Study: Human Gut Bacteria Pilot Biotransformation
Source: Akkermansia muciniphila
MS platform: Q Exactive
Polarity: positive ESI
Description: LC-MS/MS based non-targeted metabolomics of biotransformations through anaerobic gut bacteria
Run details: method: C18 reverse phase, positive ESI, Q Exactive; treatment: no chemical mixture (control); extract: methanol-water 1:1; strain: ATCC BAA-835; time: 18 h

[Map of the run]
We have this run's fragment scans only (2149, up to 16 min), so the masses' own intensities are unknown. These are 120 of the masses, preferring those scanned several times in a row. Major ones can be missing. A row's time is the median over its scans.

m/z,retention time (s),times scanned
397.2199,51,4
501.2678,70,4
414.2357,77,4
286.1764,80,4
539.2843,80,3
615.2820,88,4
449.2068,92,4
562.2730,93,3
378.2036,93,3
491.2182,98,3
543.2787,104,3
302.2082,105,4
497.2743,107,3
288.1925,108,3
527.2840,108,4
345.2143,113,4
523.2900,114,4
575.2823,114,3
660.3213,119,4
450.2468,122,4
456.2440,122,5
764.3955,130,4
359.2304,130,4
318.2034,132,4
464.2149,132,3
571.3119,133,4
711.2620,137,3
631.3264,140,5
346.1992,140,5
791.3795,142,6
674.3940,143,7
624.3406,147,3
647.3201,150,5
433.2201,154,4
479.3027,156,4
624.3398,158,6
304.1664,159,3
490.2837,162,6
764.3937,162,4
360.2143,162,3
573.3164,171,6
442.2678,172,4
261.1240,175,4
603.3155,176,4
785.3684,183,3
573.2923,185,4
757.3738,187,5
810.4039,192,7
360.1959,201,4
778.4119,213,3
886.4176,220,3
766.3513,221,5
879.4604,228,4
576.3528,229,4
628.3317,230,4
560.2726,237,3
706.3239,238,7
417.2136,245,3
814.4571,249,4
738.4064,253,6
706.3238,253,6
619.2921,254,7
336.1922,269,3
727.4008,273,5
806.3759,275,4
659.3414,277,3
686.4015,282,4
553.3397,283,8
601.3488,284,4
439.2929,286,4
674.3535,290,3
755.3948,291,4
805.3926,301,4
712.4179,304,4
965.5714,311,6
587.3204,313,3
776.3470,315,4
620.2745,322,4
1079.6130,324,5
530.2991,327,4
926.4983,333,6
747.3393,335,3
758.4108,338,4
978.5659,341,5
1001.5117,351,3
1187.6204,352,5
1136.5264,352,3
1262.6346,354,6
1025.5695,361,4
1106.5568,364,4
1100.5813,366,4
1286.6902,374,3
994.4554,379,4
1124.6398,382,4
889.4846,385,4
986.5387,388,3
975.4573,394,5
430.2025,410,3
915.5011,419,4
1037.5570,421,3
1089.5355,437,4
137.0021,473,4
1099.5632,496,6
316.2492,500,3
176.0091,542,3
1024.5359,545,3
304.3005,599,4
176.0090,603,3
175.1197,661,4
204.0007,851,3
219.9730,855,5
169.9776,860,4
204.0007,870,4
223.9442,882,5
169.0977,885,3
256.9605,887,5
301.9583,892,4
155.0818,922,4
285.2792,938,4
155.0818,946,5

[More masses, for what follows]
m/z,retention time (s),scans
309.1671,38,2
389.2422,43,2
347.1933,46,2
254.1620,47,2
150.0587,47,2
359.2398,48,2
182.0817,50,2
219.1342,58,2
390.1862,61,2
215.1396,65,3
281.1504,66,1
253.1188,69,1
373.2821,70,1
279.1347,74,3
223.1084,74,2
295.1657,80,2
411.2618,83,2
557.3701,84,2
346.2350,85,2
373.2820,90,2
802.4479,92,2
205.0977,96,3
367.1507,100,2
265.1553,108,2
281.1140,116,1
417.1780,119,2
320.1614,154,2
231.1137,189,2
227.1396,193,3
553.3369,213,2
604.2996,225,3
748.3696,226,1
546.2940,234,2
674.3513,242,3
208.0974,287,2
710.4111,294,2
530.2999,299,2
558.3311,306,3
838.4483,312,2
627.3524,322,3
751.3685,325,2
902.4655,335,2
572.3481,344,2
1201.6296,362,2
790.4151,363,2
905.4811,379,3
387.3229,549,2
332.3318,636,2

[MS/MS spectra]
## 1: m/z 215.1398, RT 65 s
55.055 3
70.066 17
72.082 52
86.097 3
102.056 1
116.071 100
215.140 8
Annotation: C10H18N2O3, seen as [M+H]+. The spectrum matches Valylproline, CC(C)C(N)C(=O)N1CCCC1C(=O)O (MSI level 2).
Fragment ions:
m/z 215.140 precursor
m/z 116.071 C5H10NO2+ from *N1CCCC1C(=O)O
m/z 86.097 C5H12N+
m/z 72.082 C4H10N+ valine immonium
m/z 70.066 C4H8N+ pyrrolinium (proline/pyrrolidine immonium)
m/z 55.055 C4H7+

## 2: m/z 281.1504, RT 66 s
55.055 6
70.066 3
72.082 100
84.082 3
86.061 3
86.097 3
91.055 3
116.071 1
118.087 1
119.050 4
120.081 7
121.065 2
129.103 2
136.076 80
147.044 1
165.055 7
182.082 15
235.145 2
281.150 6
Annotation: Likely Val-Tyr, CC(C)C(N)C(=O)NC(Cc1ccc(O)cc1)C(=O)O or a close isomer (C14H20N2O4, [M+H]+). Confidence 0.87.
Fragment ions:
m/z 281.150 precursor
m/z 182.082 C9H12NO3+
m/z 165.055 C9H9O3+
m/z 136.076 C8H10NO+
m/z 120.081 C8H10N+
m/z 119.050 C8H7O+
m/z 72.082 C4H10N+
m/z 55.055 C4H7+

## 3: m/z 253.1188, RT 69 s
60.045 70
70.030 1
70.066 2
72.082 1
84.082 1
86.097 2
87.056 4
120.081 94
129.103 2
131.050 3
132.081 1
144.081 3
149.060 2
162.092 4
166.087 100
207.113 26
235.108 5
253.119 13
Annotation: Ser-phe, C12H16N2O4, [M+H]+, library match (level 2). SMILES NC(CO)C(=O)NC(Cc1ccccc1)C(=O)O Isomers are not excluded.
Fragment ions:
m/z 253.119 precursor
m/z 235.108 C12H15N2O3+
m/z 207.113 C11H15N2O2+
m/z 166.087 C9H12NO2+ from *NC(Cc1ccccc1)C(=O)O
m/z 162.092 C10H12NO+
m/z 149.060 C9H9O2+ from *C(Cc1ccccc1)C(=O)O
m/z 144.081 C10H10N+
m/z 131.050 C9H7O+
m/z 129.103 C6H13N2O+
m/z 120.081 C8H10N+ phenylalanine immonium
m/z 87.056 C3H7N2O+
m/z 86.097 C5H12N+
m/z 84.082 C5H10N+
m/z 72.082 C4H10N+
m/z 70.066 C4H8N+
m/z 60.045 C2H6NO+

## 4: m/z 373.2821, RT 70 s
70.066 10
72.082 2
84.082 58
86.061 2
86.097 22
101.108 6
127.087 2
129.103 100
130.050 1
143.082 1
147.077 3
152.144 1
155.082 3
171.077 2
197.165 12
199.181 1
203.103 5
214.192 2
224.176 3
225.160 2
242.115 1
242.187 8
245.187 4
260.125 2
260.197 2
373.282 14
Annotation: [M+H]+ of C18H36N4O4; a weak lead is Leu-Lys-Leu, CC(C)CC(N)C(=O)NC(CCCCN)C(=O)NC(CC(C)C)C(=O)O or something close to it. Confidence 0.52.
Fragment ions:
m/z 373.282 precursor
m/z 242.187 C12H24N3O2+
m/z 203.103 C8H15N2O4+
m/z 197.165 C11H21N2O+
m/z 129.103 C6H13N2O+
m/z 101.108 C5H13N2+
m/z 86.097 C5H12N+
m/z 84.082 C5H10N+
m/z 70.066 C4H8N+

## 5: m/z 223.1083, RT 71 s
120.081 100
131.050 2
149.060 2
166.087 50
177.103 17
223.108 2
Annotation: Glycyl-L-phenylalanine, C11H14N2O3, [M+H]+, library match (level 2). SMILES NCC(=O)NC(Cc1ccccc1)C(=O)O.
Fragment ions:
m/z 223.108 precursor
m/z 177.103 C10H13N2O+
m/z 166.087 C9H12NO2+ from *NC(Cc1ccccc1)C(=O)O
m/z 149.060 C9H9O2+ from *C(Cc1ccccc1)C(=O)O
m/z 131.050 C9H7O+
m/z 120.081 C8H10N+ phenylalanine immonium

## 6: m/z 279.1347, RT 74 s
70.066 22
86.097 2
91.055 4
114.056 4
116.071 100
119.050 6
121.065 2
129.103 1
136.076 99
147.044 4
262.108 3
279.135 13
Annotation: [M+H]+, C14H18N2O4, NC(Cc1ccc(O)cc1)C(=O)N1CCCC1C(=O)O, tyrosyl-proline [level 2].
Fragment ions:
m/z 279.135 precursor
m/z 262.108 C14H16NO4+
m/z 147.044 C9H7O2+
m/z 136.076 C8H10NO+ tyrosine immonium
m/z 121.065 C8H9O+
m/z 119.050 C8H7O+
m/z 116.071 C5H10NO2+ from *N1CCCC1C(=O)O
m/z 114.056 C5H8NO2+ from *N1CCCC1C(=O)O
m/z 91.055 C7H7+ benzyl/tropylium
m/z 70.066 C4H8N+ pyrrolinium (proline/pyrrolidine immonium)

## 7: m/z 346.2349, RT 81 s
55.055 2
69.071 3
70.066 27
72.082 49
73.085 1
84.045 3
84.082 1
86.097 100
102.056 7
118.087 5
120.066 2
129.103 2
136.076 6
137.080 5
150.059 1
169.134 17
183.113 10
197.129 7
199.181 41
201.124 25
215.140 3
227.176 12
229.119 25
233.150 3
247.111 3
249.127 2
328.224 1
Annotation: [M+H]+ of C16H31N3O5; a weak lead is Leu-Thr-Ile, CCC(C)C(NC(=O)C(NC(=O)C(N)CC(C)C)C(C)O)C(=O)O or something close to it. Confidence 0.51.
Fragment ions:
m/z 229.119 C10H17N2O4+
m/z 227.176 C12H23N2O2+
m/z 201.124 C9H17N2O3+
m/z 199.181 C11H23N2O+
m/z 197.129 C10H17N2O2+
m/z 183.113 C9H15N2O2+
m/z 169.134 C9H17N2O+
m/z 136.076 C8H10NO+
m/z 118.087 C5H12NO2+
m/z 102.056 C4H8NO2+
m/z 86.097 C5H12N+
m/z 72.082 C4H10N+
m/z 70.066 C4H8N+

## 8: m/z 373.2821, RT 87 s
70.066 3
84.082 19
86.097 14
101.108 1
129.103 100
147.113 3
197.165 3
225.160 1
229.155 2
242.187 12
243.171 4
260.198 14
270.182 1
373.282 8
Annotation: [M+H]+ of C18H36N4O4; a weak lead is Lys-Ile-Leu, CCC(C)C(NC(=O)C(N)CCCCN)C(=O)NC(CC(C)C)C(=O)O or something close to it. Confidence 0.52. Class: Polypeptides.
Fragment ions:
m/z 373.282 precursor
m/z 260.198 C12H26N3O3+
m/z 242.187 C12H24N3O2+
m/z 129.103 C6H13N2O+
m/z 86.097 C5H12N+
m/z 84.082 C5H10N+

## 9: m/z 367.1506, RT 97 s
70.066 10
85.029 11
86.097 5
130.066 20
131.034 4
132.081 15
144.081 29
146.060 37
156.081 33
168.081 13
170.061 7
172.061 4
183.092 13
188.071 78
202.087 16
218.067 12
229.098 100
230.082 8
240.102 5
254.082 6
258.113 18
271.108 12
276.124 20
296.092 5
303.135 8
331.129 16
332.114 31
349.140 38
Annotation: Level 3: C17H22N2O7 | [M+H]+ | 1-beta-D-Glucopyranosyl-L-tryptophan or isomer | NC(Cc1cn(C2OC(CO)C(O)C(O)C2O)c2ccccc12)C(=O)O.
Fragment ions:
m/z 332.114 C17H18NO6+
m/z 303.135 C16H19N2O4+
m/z 276.124 C15H18NO4+
m/z 258.113 C15H16NO3+
m/z 240.102 C15H14NO2+
m/z 230.082 C13H12NO3+
m/z 229.098 C13H13N2O2+
m/z 218.067 C8H12NO6+
m/z 202.087 C12H12NO2+
m/z 188.071 C11H10NO2+
m/z 183.092 C12H11N2+
m/z 172.061 C7H10NO4+
m/z 170.061 C11H8NO+
m/z 168.081 C12H10N+
m/z 156.081 C11H10N+
m/z 146.060 C9H8NO+
m/z 144.081 C10H10N+
m/z 132.081 C9H10N+
m/z 130.066 C9H8N+
m/z 85.029 C4H5O2+

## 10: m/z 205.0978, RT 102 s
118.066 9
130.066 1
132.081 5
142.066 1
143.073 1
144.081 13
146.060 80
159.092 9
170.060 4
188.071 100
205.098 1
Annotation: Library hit: Tryptophan; C11H12N2O2; [M+H]+; NC(Cc1c[nH]c2ccccc12)C(=O)O. The isomer O=C(O)CNCc1c[nH]c2ccccc12 fits about as well.
Fragment ions:
m/z 205.098 precursor
m/z 188.071 C11H10NO2+
m/z 170.060 C11H8NO+
m/z 159.092 C10H11N2+
m/z 146.060 C9H8NO+
m/z 144.081 C10H10N+
m/z 142.066 C10H8N+
m/z 132.081 C9H10N+
m/z 130.066 C9H8N+
m/z 118.066 C8H8N+

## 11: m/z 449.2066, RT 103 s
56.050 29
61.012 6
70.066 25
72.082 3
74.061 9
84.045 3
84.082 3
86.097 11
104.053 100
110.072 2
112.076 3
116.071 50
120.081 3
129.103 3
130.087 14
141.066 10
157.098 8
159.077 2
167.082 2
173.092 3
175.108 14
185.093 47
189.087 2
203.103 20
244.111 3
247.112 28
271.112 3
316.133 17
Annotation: [M+H]+ of C18H32N4O7S; a weak lead is CSCCC(NC(=O)C(NC(=O)C(N)C(C)O)C(C)O)C(=O)N1CCCC1C(=O)O or something close to it. Confidence 0.56. Class: Carboxylic acids and derivatives.
Fragment ions:
m/z 316.133 C13H22N3O4S+
m/z 247.112 C10H19N2O3S+
m/z 203.103 C8H15N2O4+
m/z 185.093 C8H13N2O3+
m/z 175.108 C7H15N2O3+
m/z 157.098 C7H13N2O2+
m/z 141.066 C6H9N2O2+
m/z 130.087 C6H12NO2+
m/z 116.071 C5H10NO2+
m/z 104.053 C4H10NS+
m/z 86.097 C5H12N+
m/z 74.061 C3H8NO+
m/z 70.066 C4H8N+
m/z 61.012 C2H5S+
m/z 56.050 C3H6N+

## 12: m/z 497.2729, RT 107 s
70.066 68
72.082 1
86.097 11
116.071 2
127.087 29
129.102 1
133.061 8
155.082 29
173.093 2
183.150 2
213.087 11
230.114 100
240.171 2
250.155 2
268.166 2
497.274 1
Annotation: [M+H]+ of C22H36N6O7; a weak lead is CCC(C)C(NC(=O)C1CCCN1C(=O)CN)C(=O)N1CCCC1C(=O)NC(CC(N)=O)C(=O)O or something close to it. Confidence 0.52.
Possible structures for C22H36N6O7 [M+H]+ (probability):
0.20 CCC(C)C(NC(=O)C1CCCN1C(=O)CN)C(=O)N1CCCC1C(=O)NC(CC(N)=O)C(=O)O
0.06 CC(C)CC(NC(=O)C1CCCN1C(=O)CN)C(=O)N1CCCC1C(=O)NC(CC(N)=O)C(=O)O (in silico)
0.74 something else
Fragment ions:
m/z 497.274 precursor
m/z 230.114 C9H16N3O4+
m/z 213.087 C9H13N2O4+
m/z 155.082 C7H11N2O2+
m/z 133.061 C4H9N2O3+
m/z 127.087 C6H11N2O+
m/z 86.097 C5H12N+
m/z 70.066 C4H8N+

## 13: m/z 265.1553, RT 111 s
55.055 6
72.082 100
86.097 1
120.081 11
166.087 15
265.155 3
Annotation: Likely Valylphenylalanine, CC(C)C(N)C(=O)NC(Cc1ccccc1)C(=O)O or a close isomer (C14H20N2O3, [M+H]+). Confidence 0.77. Class: Carboxylic acids and derivatives.
Fragment ions:
m/z 265.155 precursor
m/z 166.087 C9H12NO2+
m/z 120.081 C8H10N+
m/z 72.082 C4H10N+
m/z 55.055 C4H7+

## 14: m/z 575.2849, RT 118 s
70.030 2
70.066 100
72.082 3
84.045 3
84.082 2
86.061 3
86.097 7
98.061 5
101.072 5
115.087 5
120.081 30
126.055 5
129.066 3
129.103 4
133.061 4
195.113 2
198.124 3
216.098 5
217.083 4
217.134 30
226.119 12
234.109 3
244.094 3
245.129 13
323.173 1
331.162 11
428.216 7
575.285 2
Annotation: Likely NC(=O)CCC(NC(=O)C1CCCN1C(=O)C1CCCN1C(=O)C(N)Cc1ccccc1)C(=O)NC(CO)C(=O)O or a close isomer (C27H38N6O8, [M+H]+). Confidence 0.73.
Fragment ions:
m/z 575.285 precursor
m/z 428.216 C18H30N5O7+
m/z 331.162 C13H23N4O6+
m/z 245.129 C14H17N2O2+
m/z 226.119 C10H16N3O3+
m/z 217.134 C13H17N2O+
m/z 216.098 C8H14N3O4+
m/z 126.055 C6H8NO2+
m/z 120.081 C8H10N+
m/z 115.087 C5H11N2O+
m/z 101.072 C4H9N2O+
m/z 98.061 C5H8NO+
m/z 86.097 C5H12N+
m/z 70.066 C4H8N+

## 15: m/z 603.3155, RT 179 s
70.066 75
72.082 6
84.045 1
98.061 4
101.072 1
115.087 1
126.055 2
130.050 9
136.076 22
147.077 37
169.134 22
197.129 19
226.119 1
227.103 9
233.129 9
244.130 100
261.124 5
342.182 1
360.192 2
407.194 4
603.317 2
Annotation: Likely CC(C)C(N)C(=O)N1CCCC1C(=O)NC(Cc1ccc(O)cc1)C(=O)N1CCCC1C(=O)NC(CCC(N)=O)C(=O)O or a close isomer (C29H42N6O8, [M+H]+). Confidence 0.79.
Fragment ions:
m/z 603.317 precursor
m/z 407.194 C19H27N4O6+
m/z 261.124 C14H17N2O3+
m/z 244.130 C10H18N3O4+
m/z 233.129 C13H17N2O2+
m/z 227.103 C10H15N2O4+
m/z 197.129 C10H17N2O2+
m/z 169.134 C9H17N2O+
m/z 147.077 C5H11N2O3+
m/z 136.076 C8H10NO+
m/z 130.050 C5H8NO3+
m/z 72.082 C4H10N+
m/z 70.066 C4H8N+

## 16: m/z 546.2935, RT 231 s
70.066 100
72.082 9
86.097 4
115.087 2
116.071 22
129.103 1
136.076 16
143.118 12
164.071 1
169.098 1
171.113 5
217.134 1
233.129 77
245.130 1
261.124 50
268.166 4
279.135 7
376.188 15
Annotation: [M+H]+ of C27H39N5O7; a weak lead is CC(N)C(=O)NC(C(=O)N1CCCC1C(=O)NC(Cc1ccc(O)cc1)C(=O)N1CCCC1C(=O)O)C(C)C or something close to it. Confidence 0.58.
Fragment ions:
m/z 376.188 C19H26N3O5+
m/z 279.135 C14H19N2O4+
m/z 268.166 C13H22N3O3+
m/z 261.124 C14H17N2O3+
m/z 233.129 C13H17N2O2+
m/z 171.113 C8H15N2O2+
m/z 143.118 C7H15N2O+
m/z 136.076 C8H10NO+
m/z 116.071 C5H10NO2+
m/z 72.082 C4H10N+
m/z 70.066 C4H8N+

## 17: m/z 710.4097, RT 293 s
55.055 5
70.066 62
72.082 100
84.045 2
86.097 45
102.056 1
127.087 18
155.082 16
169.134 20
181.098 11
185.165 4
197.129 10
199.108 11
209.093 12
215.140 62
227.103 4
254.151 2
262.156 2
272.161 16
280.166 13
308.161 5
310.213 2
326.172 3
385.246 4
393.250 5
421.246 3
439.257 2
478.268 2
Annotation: Likely CC(C)CC(NC(=O)C(NC(=O)C1CCCN1C(=O)C(N)CCC(=O)O)C(C)C)C(=O)NCC(=O)N1CCCC1C(=O)NC(C(=O)O)C(C)C or a close isomer (C33H55N7O10, [M+H]+). Confidence 0.74.
Fragment ions:
m/z 308.161 C15H22N3O4+
m/z 280.166 C14H22N3O3+
m/z 272.161 C12H22N3O4+
m/z 227.103 C10H15N2O4+
m/z 215.140 C10H19N2O3+
m/z 209.093 C10H13N2O3+
m/z 199.108 C9H15N2O3+
m/z 197.129 C10H17N2O2+
m/z 185.165 C10H21N2O+
m/z 181.098 C9H13N2O2+
m/z 169.134 C9H17N2O+
m/z 155.082 C7H11N2O2+
m/z 127.087 C6H11N2O+
m/z 86.097 C5H12N+
m/z 72.082 C4H10N+
m/z 70.066 C4H8N+
m/z 55.055 C4H7+

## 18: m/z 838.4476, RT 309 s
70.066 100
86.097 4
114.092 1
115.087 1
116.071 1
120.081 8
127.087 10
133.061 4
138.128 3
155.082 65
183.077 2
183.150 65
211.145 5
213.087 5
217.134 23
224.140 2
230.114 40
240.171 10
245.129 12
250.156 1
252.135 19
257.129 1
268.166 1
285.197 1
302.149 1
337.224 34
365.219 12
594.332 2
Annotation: [M+H]+ of C41H59N9O10; a weak lead is CCC(C)C(NC(=O)C1CCCN1C(=O)CNC(=O)C1CCCN1C(=O)C(Cc1ccccc1)NC(=O)C1CCCN1)C(=O)N1CCCC1C(=O)NC(CC(N)=O)C(=O)O or something close to it. Confidence 0.51.
Possible structures for C41H59N9O10 [M+H]+ (probability):
0.42 CCC(C)C(NC(=O)C1CCCN1C(=O)CNC(=O)C1CCCN1C(=O)C(Cc1ccccc1)NC(=O)C1CCCN1)C(=O)N1CCCC1C(=O)NC(CC(N)=O)C(=O)O
0.03 CC(C)CC(NC(=O)C1CCCN1C(=O)CNC(=O)C1CCCN1C(=O)C(Cc1ccccc1)NC(=O)C1CCCN1)C(=O)N1CCCC1C(=O)NC(CC(N)=O)C(=O)O (in silico)
0.55 something else
Fragment ions:
m/z 252.135 C12H18N3O3+
m/z 245.129 C14H17N2O2+
m/z 240.171 C12H22N3O2+
m/z 230.114 C9H16N3O4+
m/z 217.134 C13H17N2O+
m/z 213.087 C9H13N2O4+
m/z 211.145 C11H19N2O2+
m/z 183.150 C10H19N2O+
m/z 155.082 C7H11N2O2+
m/z 127.087 C6H11N2O+
m/z 120.081 C8H10N+
m/z 70.066 C4H8N+

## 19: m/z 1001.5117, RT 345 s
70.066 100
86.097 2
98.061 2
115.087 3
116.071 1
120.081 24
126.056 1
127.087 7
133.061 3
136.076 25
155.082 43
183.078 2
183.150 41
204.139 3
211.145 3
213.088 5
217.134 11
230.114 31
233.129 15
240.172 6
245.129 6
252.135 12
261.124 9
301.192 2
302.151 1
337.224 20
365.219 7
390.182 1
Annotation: [M+H]+ of C50H68N10O12; a weak lead is CCC(C)C(NC(=O)C1CCCN1C(=O)CNC(=O)C1CCCN1C(=O)C(Cc1ccccc1)NC(=O)C1CCCN1C(=O)C(N)Cc1ccc(O)cc1)C(=O)N1CCCC1C(=O)NC(CC(N)=O)C(=O)O or something close to it. Confidence 0.51.
Possible structures for C50H68N10O12 [M+H]+ (probability):
0.41 CCC(C)C(NC(=O)C1CCCN1C(=O)CNC(=O)C1CCCN1C(=O)C(Cc1ccccc1)NC(=O)C1CCCN1C(=O)C(N)Cc1ccc(O)cc1)C(=O)N1CCCC1C(=O)NC(CC(N)=O)C(=O)O
0.59 something else
Fragment ions:
m/z 261.124 C14H17N2O3+
m/z 252.135 C12H18N3O3+
m/z 245.129 C14H17N2O2+
m/z 240.172 C12H22N3O2+
m/z 233.129 C13H17N2O2+
m/z 230.114 C9H16N3O4+
m/z 217.134 C13H17N2O+
m/z 213.088 C9H13N2O4+
m/z 183.150 C10H19N2O+
m/z 155.082 C7H11N2O2+
m/z 136.076 C8H10NO+
m/z 127.087 C6H11N2O+
m/z 120.081 C8H10N+
m/z 70.066 C4H8N+

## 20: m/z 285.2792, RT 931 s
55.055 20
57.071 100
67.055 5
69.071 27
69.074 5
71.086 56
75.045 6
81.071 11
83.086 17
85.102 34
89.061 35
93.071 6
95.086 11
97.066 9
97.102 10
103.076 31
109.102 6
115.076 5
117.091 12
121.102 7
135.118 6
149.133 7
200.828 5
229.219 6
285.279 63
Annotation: Likely stearic acid, CCCCCCCCCCCCCCCCCC(=O)O or a close isomer (C18H36O2, [M+H]+). Confidence 0.83.
Possible structures for C18H36O2 [M+H]+ (probability):
0.40 stearic acid, CCCCCCCCCCCCCCCCCC(=O)O
0.06 ethyl hexadecanoate, CCCCCCCCCCCCCCCC(=O)OCC
0.54 something else
Fragment ions:
m/z 285.279 precursor
m/z 149.133 C11H17+
m/z 135.118 C10H15+
m/z 121.102 C9H13+
m/z 117.091 C6H13O2+
m/z 115.076 C6H11O2+
m/z 109.102 C8H13+
m/z 103.076 C5H11O2+
m/z 97.102 C7H13+
m/z 97.066 C6H9O+
m/z 95.086 C7H11+
m/z 93.071 C7H9+
m/z 85.102 C6H13+
m/z 83.086 C6H11+
m/z 81.071 C6H9+
m/z 75.045 C3H7O2+
m/z 71.086 C5H11+
m/z 69.071 C5H9+
m/z 67.055 C5H7+
m/z 57.071 C4H9+
m/z 55.055 C4H7+

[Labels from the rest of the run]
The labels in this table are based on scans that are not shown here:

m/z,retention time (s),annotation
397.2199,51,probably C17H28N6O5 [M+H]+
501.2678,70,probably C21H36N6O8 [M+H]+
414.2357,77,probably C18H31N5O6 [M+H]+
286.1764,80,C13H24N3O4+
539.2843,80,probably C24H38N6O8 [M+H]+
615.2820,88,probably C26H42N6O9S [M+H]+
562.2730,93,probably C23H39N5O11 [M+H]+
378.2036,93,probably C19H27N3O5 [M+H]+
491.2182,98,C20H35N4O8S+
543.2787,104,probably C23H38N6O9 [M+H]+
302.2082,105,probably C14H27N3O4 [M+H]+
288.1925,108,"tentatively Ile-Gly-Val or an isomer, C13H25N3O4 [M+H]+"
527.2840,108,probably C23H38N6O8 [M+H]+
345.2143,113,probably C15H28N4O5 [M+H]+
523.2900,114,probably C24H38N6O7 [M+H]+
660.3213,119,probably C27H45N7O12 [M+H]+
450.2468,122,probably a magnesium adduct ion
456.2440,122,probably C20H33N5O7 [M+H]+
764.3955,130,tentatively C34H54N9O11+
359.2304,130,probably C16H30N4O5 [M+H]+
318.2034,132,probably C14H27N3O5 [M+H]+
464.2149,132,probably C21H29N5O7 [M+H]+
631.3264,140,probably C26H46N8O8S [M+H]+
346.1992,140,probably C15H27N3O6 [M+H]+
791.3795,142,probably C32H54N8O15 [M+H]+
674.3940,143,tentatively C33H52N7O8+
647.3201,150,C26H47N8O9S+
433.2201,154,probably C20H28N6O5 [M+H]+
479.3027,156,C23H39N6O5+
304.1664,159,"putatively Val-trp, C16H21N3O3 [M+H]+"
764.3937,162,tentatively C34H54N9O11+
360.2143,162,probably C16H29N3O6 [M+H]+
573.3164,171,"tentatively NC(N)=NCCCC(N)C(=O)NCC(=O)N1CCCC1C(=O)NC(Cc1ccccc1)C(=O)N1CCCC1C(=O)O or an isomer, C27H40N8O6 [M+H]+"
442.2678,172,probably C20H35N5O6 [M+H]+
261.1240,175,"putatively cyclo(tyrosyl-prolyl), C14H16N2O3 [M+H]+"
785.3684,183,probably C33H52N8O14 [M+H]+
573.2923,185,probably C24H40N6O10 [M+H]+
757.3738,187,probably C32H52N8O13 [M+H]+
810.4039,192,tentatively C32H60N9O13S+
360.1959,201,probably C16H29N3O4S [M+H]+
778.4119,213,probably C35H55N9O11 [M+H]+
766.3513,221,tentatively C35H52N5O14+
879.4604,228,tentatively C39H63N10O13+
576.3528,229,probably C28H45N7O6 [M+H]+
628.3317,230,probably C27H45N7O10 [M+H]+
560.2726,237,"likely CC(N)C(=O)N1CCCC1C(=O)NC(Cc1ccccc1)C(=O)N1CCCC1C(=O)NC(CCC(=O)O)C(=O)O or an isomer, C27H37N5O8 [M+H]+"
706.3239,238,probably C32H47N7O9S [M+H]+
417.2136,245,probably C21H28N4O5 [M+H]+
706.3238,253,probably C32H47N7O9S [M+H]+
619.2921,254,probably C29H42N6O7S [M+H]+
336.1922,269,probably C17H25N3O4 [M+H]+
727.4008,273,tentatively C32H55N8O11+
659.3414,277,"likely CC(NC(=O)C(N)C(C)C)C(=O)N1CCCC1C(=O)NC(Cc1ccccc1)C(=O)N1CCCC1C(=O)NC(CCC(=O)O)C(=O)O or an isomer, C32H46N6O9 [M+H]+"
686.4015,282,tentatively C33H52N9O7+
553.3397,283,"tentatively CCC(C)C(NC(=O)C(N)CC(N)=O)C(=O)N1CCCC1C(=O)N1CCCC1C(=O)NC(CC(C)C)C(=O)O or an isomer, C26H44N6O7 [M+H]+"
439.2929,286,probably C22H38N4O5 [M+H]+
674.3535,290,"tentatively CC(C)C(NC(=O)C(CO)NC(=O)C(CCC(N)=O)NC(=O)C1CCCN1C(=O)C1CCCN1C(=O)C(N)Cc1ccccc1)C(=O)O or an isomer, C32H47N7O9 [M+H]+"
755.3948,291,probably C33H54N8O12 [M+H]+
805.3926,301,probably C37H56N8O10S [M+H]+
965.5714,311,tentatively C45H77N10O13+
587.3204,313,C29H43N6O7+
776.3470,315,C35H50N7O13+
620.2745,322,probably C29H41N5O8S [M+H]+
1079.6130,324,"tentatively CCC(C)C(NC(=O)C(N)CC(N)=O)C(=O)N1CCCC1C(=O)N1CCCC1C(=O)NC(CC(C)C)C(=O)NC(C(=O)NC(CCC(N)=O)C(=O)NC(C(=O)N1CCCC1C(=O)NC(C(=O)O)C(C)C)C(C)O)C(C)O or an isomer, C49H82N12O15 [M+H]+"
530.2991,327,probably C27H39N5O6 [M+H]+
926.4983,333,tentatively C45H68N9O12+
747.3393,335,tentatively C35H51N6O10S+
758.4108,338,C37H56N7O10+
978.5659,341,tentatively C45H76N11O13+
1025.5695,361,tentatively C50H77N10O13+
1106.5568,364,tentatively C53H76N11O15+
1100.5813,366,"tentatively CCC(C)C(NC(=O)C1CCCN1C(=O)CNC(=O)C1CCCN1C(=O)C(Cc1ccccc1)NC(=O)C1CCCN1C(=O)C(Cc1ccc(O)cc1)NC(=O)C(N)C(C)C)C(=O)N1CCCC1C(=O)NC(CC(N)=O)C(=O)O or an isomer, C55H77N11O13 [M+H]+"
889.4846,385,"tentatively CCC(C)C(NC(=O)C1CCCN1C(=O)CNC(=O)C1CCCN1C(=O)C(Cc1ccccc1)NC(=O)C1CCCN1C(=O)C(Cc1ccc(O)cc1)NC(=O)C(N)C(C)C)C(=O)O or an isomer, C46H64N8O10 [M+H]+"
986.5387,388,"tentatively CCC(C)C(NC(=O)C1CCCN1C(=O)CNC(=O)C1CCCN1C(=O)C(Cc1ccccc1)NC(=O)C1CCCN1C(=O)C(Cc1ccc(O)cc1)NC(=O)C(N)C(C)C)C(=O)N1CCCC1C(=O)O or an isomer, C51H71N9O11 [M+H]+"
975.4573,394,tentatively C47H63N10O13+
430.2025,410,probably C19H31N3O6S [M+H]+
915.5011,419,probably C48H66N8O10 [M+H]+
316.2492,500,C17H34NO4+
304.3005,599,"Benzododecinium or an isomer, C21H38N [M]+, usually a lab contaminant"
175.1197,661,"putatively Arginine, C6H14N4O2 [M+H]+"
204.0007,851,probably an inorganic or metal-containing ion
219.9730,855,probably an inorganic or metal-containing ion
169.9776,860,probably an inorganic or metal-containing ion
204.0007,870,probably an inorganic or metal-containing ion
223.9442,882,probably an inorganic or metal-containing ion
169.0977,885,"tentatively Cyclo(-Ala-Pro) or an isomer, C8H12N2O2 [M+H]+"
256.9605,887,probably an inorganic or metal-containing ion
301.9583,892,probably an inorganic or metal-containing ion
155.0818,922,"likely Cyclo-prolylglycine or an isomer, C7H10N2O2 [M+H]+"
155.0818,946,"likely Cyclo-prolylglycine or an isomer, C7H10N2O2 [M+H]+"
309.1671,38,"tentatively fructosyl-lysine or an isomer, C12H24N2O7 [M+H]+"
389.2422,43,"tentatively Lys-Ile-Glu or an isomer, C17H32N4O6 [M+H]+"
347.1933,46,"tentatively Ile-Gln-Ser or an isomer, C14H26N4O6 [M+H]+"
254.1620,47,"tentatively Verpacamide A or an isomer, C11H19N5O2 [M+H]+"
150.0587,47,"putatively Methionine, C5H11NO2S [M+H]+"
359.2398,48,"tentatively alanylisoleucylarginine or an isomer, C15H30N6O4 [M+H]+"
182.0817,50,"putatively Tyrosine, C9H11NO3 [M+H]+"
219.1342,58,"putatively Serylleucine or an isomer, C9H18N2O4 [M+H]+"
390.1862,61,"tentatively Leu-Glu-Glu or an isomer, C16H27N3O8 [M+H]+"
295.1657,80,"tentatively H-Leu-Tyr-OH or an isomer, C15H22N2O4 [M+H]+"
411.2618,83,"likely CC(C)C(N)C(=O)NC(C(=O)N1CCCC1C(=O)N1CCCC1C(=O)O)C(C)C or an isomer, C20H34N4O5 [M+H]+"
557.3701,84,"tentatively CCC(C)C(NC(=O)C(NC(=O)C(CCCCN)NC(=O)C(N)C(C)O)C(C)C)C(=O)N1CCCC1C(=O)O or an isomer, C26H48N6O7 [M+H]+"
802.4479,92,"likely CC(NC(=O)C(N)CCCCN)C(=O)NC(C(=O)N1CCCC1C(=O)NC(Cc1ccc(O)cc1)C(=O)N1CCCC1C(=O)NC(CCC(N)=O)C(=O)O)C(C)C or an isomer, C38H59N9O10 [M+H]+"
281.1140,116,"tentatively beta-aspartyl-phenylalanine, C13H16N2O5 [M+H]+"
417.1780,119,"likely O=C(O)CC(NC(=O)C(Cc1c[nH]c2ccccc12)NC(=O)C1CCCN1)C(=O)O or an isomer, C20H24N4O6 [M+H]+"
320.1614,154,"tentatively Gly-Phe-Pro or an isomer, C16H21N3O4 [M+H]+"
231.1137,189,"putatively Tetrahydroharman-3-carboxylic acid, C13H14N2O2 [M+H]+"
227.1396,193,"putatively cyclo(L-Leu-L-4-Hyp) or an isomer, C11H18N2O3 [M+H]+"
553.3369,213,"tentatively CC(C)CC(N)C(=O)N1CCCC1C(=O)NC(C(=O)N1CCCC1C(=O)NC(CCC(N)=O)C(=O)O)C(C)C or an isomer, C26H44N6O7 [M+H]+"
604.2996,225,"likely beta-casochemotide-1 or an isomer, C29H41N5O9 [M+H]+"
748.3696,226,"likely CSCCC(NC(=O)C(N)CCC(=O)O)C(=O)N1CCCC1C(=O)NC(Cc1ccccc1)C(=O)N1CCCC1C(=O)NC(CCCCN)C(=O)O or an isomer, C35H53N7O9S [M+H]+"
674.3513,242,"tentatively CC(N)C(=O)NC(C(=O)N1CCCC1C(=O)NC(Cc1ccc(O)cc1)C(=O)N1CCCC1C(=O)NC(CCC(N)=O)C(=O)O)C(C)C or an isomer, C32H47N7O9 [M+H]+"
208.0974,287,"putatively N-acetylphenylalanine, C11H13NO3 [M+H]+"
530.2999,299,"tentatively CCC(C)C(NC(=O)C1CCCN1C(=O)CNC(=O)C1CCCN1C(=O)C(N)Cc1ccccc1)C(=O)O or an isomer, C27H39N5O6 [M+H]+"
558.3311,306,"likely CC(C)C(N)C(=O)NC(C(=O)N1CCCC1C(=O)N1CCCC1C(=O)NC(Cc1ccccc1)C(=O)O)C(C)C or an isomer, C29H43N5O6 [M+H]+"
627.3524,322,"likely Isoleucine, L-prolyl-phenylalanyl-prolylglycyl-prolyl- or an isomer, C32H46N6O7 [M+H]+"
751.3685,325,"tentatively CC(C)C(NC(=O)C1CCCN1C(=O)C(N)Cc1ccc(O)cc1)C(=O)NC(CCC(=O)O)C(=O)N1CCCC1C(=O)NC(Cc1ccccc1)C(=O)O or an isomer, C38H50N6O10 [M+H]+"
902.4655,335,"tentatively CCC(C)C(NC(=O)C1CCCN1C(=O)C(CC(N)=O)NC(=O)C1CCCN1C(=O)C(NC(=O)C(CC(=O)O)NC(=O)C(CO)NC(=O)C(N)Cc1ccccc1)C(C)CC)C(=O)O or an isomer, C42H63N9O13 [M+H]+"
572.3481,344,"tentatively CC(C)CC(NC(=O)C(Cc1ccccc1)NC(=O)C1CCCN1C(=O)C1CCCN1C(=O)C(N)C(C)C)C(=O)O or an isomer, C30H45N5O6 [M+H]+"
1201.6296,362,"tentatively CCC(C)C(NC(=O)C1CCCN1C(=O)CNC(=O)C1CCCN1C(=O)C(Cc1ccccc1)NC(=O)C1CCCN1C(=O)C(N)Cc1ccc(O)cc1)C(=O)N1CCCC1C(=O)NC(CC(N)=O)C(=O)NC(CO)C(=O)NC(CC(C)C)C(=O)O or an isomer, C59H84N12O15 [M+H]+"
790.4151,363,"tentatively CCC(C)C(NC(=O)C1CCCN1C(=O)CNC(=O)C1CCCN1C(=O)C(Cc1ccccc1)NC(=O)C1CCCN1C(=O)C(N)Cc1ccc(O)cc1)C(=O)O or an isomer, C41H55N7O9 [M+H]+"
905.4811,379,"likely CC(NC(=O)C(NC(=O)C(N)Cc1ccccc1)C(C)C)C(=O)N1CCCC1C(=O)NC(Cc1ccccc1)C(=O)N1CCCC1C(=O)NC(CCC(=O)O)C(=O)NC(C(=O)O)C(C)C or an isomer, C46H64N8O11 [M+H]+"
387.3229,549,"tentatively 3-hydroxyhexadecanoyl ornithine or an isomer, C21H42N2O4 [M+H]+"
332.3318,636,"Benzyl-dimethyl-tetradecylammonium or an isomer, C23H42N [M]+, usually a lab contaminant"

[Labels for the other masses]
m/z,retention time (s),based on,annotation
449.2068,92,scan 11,"tentatively CSCCC(NC(=O)C(NC(=O)C(N)C(C)O)C(C)O)C(=O)N1CCCC1C(=O)O or an isomer, C18H32N4O7S [M+H]+"
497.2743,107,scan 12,"tentatively CCC(C)C(NC(=O)C1CCCN1C(=O)CN)C(=O)N1CCCC1C(=O)NC(CC(N)=O)C(=O)O or an isomer, C22H36N6O7 [M+H]+"
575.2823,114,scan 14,"likely NC(=O)CCC(NC(=O)C1CCCN1C(=O)C1CCCN1C(=O)C(N)Cc1ccccc1)C(=O)NC(CO)C(=O)O or an isomer, C27H38N6O8 [M+H]+"
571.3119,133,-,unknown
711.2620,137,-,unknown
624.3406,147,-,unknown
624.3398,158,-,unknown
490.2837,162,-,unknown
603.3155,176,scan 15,"likely CC(C)C(N)C(=O)N1CCCC1C(=O)NC(Cc1ccc(O)cc1)C(=O)N1CCCC1C(=O)NC(CCC(N)=O)C(=O)O or an isomer, C29H42N6O8 [M+H]+"
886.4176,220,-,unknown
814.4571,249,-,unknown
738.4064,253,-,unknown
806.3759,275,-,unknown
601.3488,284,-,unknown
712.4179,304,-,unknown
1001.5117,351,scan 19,"tentatively CCC(C)C(NC(=O)C1CCCN1C(=O)CNC(=O)C1CCCN1C(=O)C(Cc1ccccc1)NC(=O)C1CCCN1C(=O)C(N)Cc1ccc(O)cc1)C(=O)N1CCCC1C(=O)NC(CC(N)=O)C(=O)O or an isomer, C50H68N10O12 [M+H]+"
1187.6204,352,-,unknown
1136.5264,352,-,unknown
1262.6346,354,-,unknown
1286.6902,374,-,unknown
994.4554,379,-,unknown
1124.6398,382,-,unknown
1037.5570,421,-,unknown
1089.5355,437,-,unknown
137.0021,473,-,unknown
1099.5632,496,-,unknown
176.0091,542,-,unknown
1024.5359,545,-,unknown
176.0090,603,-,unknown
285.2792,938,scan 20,"likely stearic acid or an isomer, C18H36O2 [M+H]+"
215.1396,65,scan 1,"putatively Valylproline, C10H18N2O3 [M+H]+"
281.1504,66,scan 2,"likely Val-Tyr or an isomer, C14H20N2O4 [M+H]+"
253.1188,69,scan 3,"putatively Ser-phe, C12H16N2O4 [M+H]+"
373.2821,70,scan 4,"tentatively Leu-Lys-Leu or an isomer, C18H36N4O4 [M+H]+"
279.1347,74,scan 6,"putatively tyrosyl-proline, C14H18N2O4 [M+H]+"
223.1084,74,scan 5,"putatively Glycyl-L-phenylalanine, C11H14N2O3 [M+H]+"
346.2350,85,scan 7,"tentatively Leu-Thr-Ile or an isomer, C16H31N3O5 [M+H]+"
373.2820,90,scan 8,"tentatively Lys-Ile-Leu or an isomer, C18H36N4O4 [M+H]+"
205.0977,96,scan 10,"putatively Tryptophan or an isomer, C11H12N2O2 [M+H]+"
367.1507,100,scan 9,"tentatively 1-beta-D-Glucopyranosyl-L-tryptophan or an isomer, C17H22N2O7 [M+H]+"
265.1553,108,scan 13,"likely Valylphenylalanine or an isomer, C14H20N2O3 [M+H]+"
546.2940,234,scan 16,"tentatively CC(N)C(=O)NC(C(=O)N1CCCC1C(=O)NC(Cc1ccc(O)cc1)C(=O)N1CCCC1C(=O)O)C(C)C or an isomer, C27H39N5O7 [M+H]+"
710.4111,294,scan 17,"likely CC(C)CC(NC(=O)C(NC(=O)C1CCCN1C(=O)C(N)CCC(=O)O)C(C)C)C(=O)NCC(=O)N1CCCC1C(=O)NC(C(=O)O)C(C)C or an isomer, C33H55N7O10 [M+H]+"
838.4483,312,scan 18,"tentatively CCC(C)C(NC(=O)C1CCCN1C(=O)CNC(=O)C1CCCN1C(=O)C(Cc1ccccc1)NC(=O)C1CCCN1)C(=O)N1CCCC1C(=O)NC(CC(N)=O)C(=O)O or an isomer, C41H59N9O10 [M+H]+"

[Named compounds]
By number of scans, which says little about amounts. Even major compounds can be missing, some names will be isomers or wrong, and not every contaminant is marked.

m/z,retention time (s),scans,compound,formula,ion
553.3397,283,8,tentatively CCC(C)C(NC(=O)C(N)CC(N)=O)C(=O)N1CCCC1C(=O)N1CCCC1C(=O)NC(CC(C)C)C(=O)O or an isomer,C26H44N6O7,[M+H]+
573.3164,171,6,tentatively NC(N)=NCCCC(N)C(=O)NCC(=O)N1CCCC1C(=O)NC(Cc1ccccc1)C(=O)N1CCCC1C(=O)O or an isomer,C27H40N8O6,[M+H]+
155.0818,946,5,likely Cyclo-prolylglycine or an isomer,C7H10N2O2,[M+H]+
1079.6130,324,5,tentatively CCC(C)C(NC(=O)C(N)CC(N)=O)C(=O)N1CCCC1C(=O)N1CCCC1C(=O)NC(CC(C)C)C(=O)NC(C(=O)NC(CCC(N)=O)C(=O)NC(C(=O)N1CCCC1C(=O)NC(C(=O)O)C(C)C)C(C)O)C(C)O or an isomer,C49H82N12O15,[M+H]+
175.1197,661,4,putatively Arginine,C6H14N4O2,[M+H]+
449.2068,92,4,tentatively CSCCC(NC(=O)C(NC(=O)C(N)C(C)O)C(C)O)C(=O)N1CCCC1C(=O)O or an isomer,C18H32N4O7S,[M+H]+
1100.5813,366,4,tentatively CCC(C)C(NC(=O)C1CCCN1C(=O)CNC(=O)C1CCCN1C(=O)C(Cc1ccccc1)NC(=O)C1CCCN1C(=O)C(Cc1ccc(O)cc1)NC(=O)C(N)C(C)C)C(=O)N1CCCC1C(=O)NC(CC(N)=O)C(=O)O or an isomer,C55H77N11O13,[M+H]+
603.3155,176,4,likely CC(C)C(N)C(=O)N1CCCC1C(=O)NC(Cc1ccc(O)cc1)C(=O)N1CCCC1C(=O)NC(CCC(N)=O)C(=O)O or an isomer,C29H42N6O8,[M+H]+
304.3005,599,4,"Benzododecinium or an isomer, usually a lab contaminant",C21H38N,[M]+
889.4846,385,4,tentatively CCC(C)C(NC(=O)C1CCCN1C(=O)CNC(=O)C1CCCN1C(=O)C(Cc1ccccc1)NC(=O)C1CCCN1C(=O)C(Cc1ccc(O)cc1)NC(=O)C(N)C(C)C)C(=O)O or an isomer,C46H64N8O10,[M+H]+
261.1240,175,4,putatively cyclo(tyrosyl-prolyl),C14H16N2O3,[M+H]+
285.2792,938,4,likely stearic acid or an isomer,C18H36O2,[M+H]+
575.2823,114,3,likely NC(=O)CCC(NC(=O)C1CCCN1C(=O)C1CCCN1C(=O)C(N)Cc1ccccc1)C(=O)NC(CO)C(=O)O or an isomer,C27H38N6O8,[M+H]+
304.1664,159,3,putatively Val-trp,C16H21N3O3,[M+H]+
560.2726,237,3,likely CC(N)C(=O)N1CCCC1C(=O)NC(Cc1ccccc1)C(=O)N1CCCC1C(=O)NC(CCC(=O)O)C(=O)O or an isomer,C27H37N5O8,[M+H]+
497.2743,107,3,tentatively CCC(C)C(NC(=O)C1CCCN1C(=O)CN)C(=O)N1CCCC1C(=O)NC(CC(N)=O)C(=O)O or an isomer,C22H36N6O7,[M+H]+
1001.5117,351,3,tentatively CCC(C)C(NC(=O)C1CCCN1C(=O)CNC(=O)C1CCCN1C(=O)C(Cc1ccccc1)NC(=O)C1CCCN1C(=O)C(N)Cc1ccc(O)cc1)C(=O)N1CCCC1C(=O)NC(CC(N)=O)C(=O)O or an isomer,C50H68N10O12,[M+H]+
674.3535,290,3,tentatively CC(C)C(NC(=O)C(CO)NC(=O)C(CCC(N)=O)NC(=O)C1CCCN1C(=O)C1CCCN1C(=O)C(N)Cc1ccccc1)C(=O)O or an isomer,C32H47N7O9,[M+H]+
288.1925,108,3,tentatively Ile-Gly-Val or an isomer,C13H25N3O4,[M+H]+
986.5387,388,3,tentatively CCC(C)C(NC(=O)C1CCCN1C(=O)CNC(=O)C1CCCN1C(=O)C(Cc1ccccc1)NC(=O)C1CCCN1C(=O)C(Cc1ccc(O)cc1)NC(=O)C(N)C(C)C)C(=O)N1CCCC1C(=O)O or an isomer,C51H71N9O11,[M+H]+
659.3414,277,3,likely CC(NC(=O)C(N)C(C)C)C(=O)N1CCCC1C(=O)NC(Cc1ccccc1)C(=O)N1CCCC1C(=O)NC(CCC(=O)O)C(=O)O or an isomer,C32H46N6O9,[M+H]+
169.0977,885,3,tentatively Cyclo(-Ala-Pro) or an isomer,C8H12N2O2,[M+H]+
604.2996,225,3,likely beta-casochemotide-1 or an isomer,C29H41N5O9,[M+H]+
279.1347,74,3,putatively tyrosyl-proline,C14H18N2O4,[M+H]+
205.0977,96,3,putatively Tryptophan or an isomer,C11H12N2O2,[M+H]+
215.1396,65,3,putatively Valylproline,C10H18N2O3,[M+H]+
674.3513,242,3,tentatively CC(N)C(=O)NC(C(=O)N1CCCC1C(=O)NC(Cc1ccc(O)cc1)C(=O)N1CCCC1C(=O)NC(CCC(N)=O)C(=O)O)C(C)C or an isomer,C32H47N7O9,[M+H]+
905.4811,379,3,likely CC(NC(=O)C(NC(=O)C(N)Cc1ccccc1)C(C)C)C(=O)N1CCCC1C(=O)NC(Cc1ccccc1)C(=O)N1CCCC1C(=O)NC(CCC(=O)O)C(=O)NC(C(=O)O)C(C)C or an isomer,C46H64N8O11,[M+H]+
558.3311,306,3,likely CC(C)C(N)C(=O)NC(C(=O)N1CCCC1C(=O)N1CCCC1C(=O)NC(Cc1ccccc1)C(=O)O)C(C)C or an isomer,C29H43N5O6,[M+H]+
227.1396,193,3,putatively cyclo(L-Leu-L-4-Hyp) or an isomer,C11H18N2O3,[M+H]+
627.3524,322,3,"likely Isoleucine, L-prolyl-phenylalanyl-prolylglycyl-prolyl- or an isomer",C32H46N6O7,[M+H]+
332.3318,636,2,"Benzyl-dimethyl-tetradecylammonium or an isomer, usually a lab contaminant",C23H42N,[M]+
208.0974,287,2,putatively N-acetylphenylalanine,C11H13NO3,[M+H]+
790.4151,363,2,tentatively CCC(C)C(NC(=O)C1CCCN1C(=O)CNC(=O)C1CCCN1C(=O)C(Cc1ccccc1)NC(=O)C1CCCN1C(=O)C(N)Cc1ccc(O)cc1)C(=O)O or an isomer,C41H55N7O9,[M+H]+
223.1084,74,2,putatively Glycyl-L-phenylalanine,C11H14N2O3,[M+H]+
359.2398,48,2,tentatively alanylisoleucylarginine or an isomer,C15H30N6O4,[M+H]+
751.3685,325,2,tentatively CC(C)C(NC(=O)C1CCCN1C(=O)C(N)Cc1ccc(O)cc1)C(=O)NC(CCC(=O)O)C(=O)N1CCCC1C(=O)NC(Cc1ccccc1)C(=O)O or an isomer,C38H50N6O10,[M+H]+
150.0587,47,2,putatively Methionine,C5H11NO2S,[M+H]+
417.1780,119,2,likely O=C(O)CC(NC(=O)C(Cc1c[nH]c2ccccc12)NC(=O)C1CCCN1)C(=O)O or an isomer,C20H24N4O6,[M+H]+
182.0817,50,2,putatively Tyrosine,C9H11NO3,[M+H]+
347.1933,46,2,tentatively Ile-Gln-Ser or an isomer,C14H26N4O6,[M+H]+
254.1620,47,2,tentatively Verpacamide A or an isomer,C11H19N5O2,[M+H]+
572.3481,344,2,tentatively CC(C)CC(NC(=O)C(Cc1ccccc1)NC(=O)C1CCCN1C(=O)C1CCCN1C(=O)C(N)C(C)C)C(=O)O or an isomer,C30H45N5O6,[M+H]+
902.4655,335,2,tentatively CCC(C)C(NC(=O)C1CCCN1C(=O)C(CC(N)=O)NC(=O)C1CCCN1C(=O)C(NC(=O)C(CC(=O)O)NC(=O)C(CO)NC(=O)C(N)Cc1ccccc1)C(C)CC)C(=O)O or an isomer,C42H63N9O13,[M+H]+
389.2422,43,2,tentatively Lys-Ile-Glu or an isomer,C17H32N4O6,[M+H]+
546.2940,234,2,tentatively CC(N)C(=O)NC(C(=O)N1CCCC1C(=O)NC(Cc1ccc(O)cc1)C(=O)N1CCCC1C(=O)O)C(C)C or an isomer,C27H39N5O7,[M+H]+
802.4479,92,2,likely CC(NC(=O)C(N)CCCCN)C(=O)NC(C(=O)N1CCCC1C(=O)NC(Cc1ccc(O)cc1)C(=O)N1CCCC1C(=O)NC(CCC(N)=O)C(=O)O)C(C)C or an isomer,C38H59N9O10,[M+H]+
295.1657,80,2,tentatively H-Leu-Tyr-OH or an isomer,C15H22N2O4,[M+H]+
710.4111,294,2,likely CC(C)CC(NC(=O)C(NC(=O)C1CCCN1C(=O)C(N)CCC(=O)O)C(C)C)C(=O)NCC(=O)N1CCCC1C(=O)NC(C(=O)O)C(C)C or an isomer,C33H55N7O10,[M+H]+
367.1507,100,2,tentatively 1-beta-D-Glucopyranosyl-L-tryptophan or an isomer,C17H22N2O7,[M+H]+
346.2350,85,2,tentatively Leu-Thr-Ile or an isomer,C16H31N3O5,[M+H]+
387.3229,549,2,tentatively 3-hydroxyhexadecanoyl ornithine or an isomer,C21H42N2O4,[M+H]+
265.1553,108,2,likely Valylphenylalanine or an isomer,C14H20N2O3,[M+H]+
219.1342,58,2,putatively Serylleucine or an isomer,C9H18N2O4,[M+H]+
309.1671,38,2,tentatively fructosyl-lysine or an isomer,C12H24N2O7,[M+H]+
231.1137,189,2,putatively Tetrahydroharman-3-carboxylic acid,C13H14N2O2,[M+H]+
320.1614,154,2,tentatively Gly-Phe-Pro or an isomer,C16H21N3O4,[M+H]+
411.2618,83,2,likely CC(C)C(N)C(=O)NC(C(=O)N1CCCC1C(=O)N1CCCC1C(=O)O)C(C)C or an isomer,C20H34N4O5,[M+H]+
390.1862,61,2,tentatively Leu-Glu-Glu or an isomer,C16H27N3O8,[M+H]+
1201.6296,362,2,tentatively CCC(C)C(NC(=O)C1CCCN1C(=O)CNC(=O)C1CCCN1C(=O)C(Cc1ccccc1)NC(=O)C1CCCN1C(=O)C(N)Cc1ccc(O)cc1)C(=O)N1CCCC1C(=O)NC(CC(N)=O)C(=O)NC(CO)C(=O)NC(CC(C)C)C(=O)O or an isomer,C59H84N12O15,[M+H]+
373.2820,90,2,tentatively Lys-Ile-Leu or an isomer,C18H36N4O4,[M+H]+
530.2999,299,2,tentatively CCC(C)C(NC(=O)C1CCCN1C(=O)CNC(=O)C1CCCN1C(=O)C(N)Cc1ccccc1)C(=O)O or an isomer,C27H39N5O6,[M+H]+
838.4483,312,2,tentatively CCC(C)C(NC(=O)C1CCCN1C(=O)CNC(=O)C1CCCN1C(=O)C(Cc1ccccc1)NC(=O)C1CCCN1)C(=O)N1CCCC1C(=O)NC(CC(N)=O)C(=O)O or an isomer,C41H59N9O10,[M+H]+
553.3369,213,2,tentatively CC(C)CC(N)C(=O)N1CCCC1C(=O)NC(C(=O)N1CCCC1C(=O)NC(CCC(N)=O)C(=O)O)C(C)C or an isomer,C26H44N6O7,[M+H]+
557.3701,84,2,tentatively CCC(C)C(NC(=O)C(NC(=O)C(CCCCN)NC(=O)C(N)C(C)O)C(C)C)C(=O)N1CCCC1C(=O)O or an isomer,C26H48N6O7,[M+H]+
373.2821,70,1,tentatively Leu-Lys-Leu or an isomer,C18H36N4O4,[M+H]+
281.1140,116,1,tentatively beta-aspartyl-phenylalanine,C13H16N2O5,[M+H]+
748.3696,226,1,likely CSCCC(NC(=O)C(N)CCC(=O)O)C(=O)N1CCCC1C(=O)NC(Cc1ccccc1)C(=O)N1CCCC1C(=O)NC(CCCCN)C(=O)O or an isomer,C35H53N7O9S,[M+H]+
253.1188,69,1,putatively Ser-phe,C12H16N2O4,[M+H]+
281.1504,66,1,likely Val-Tyr or an isomer,C14H20N2O4,[M+H]+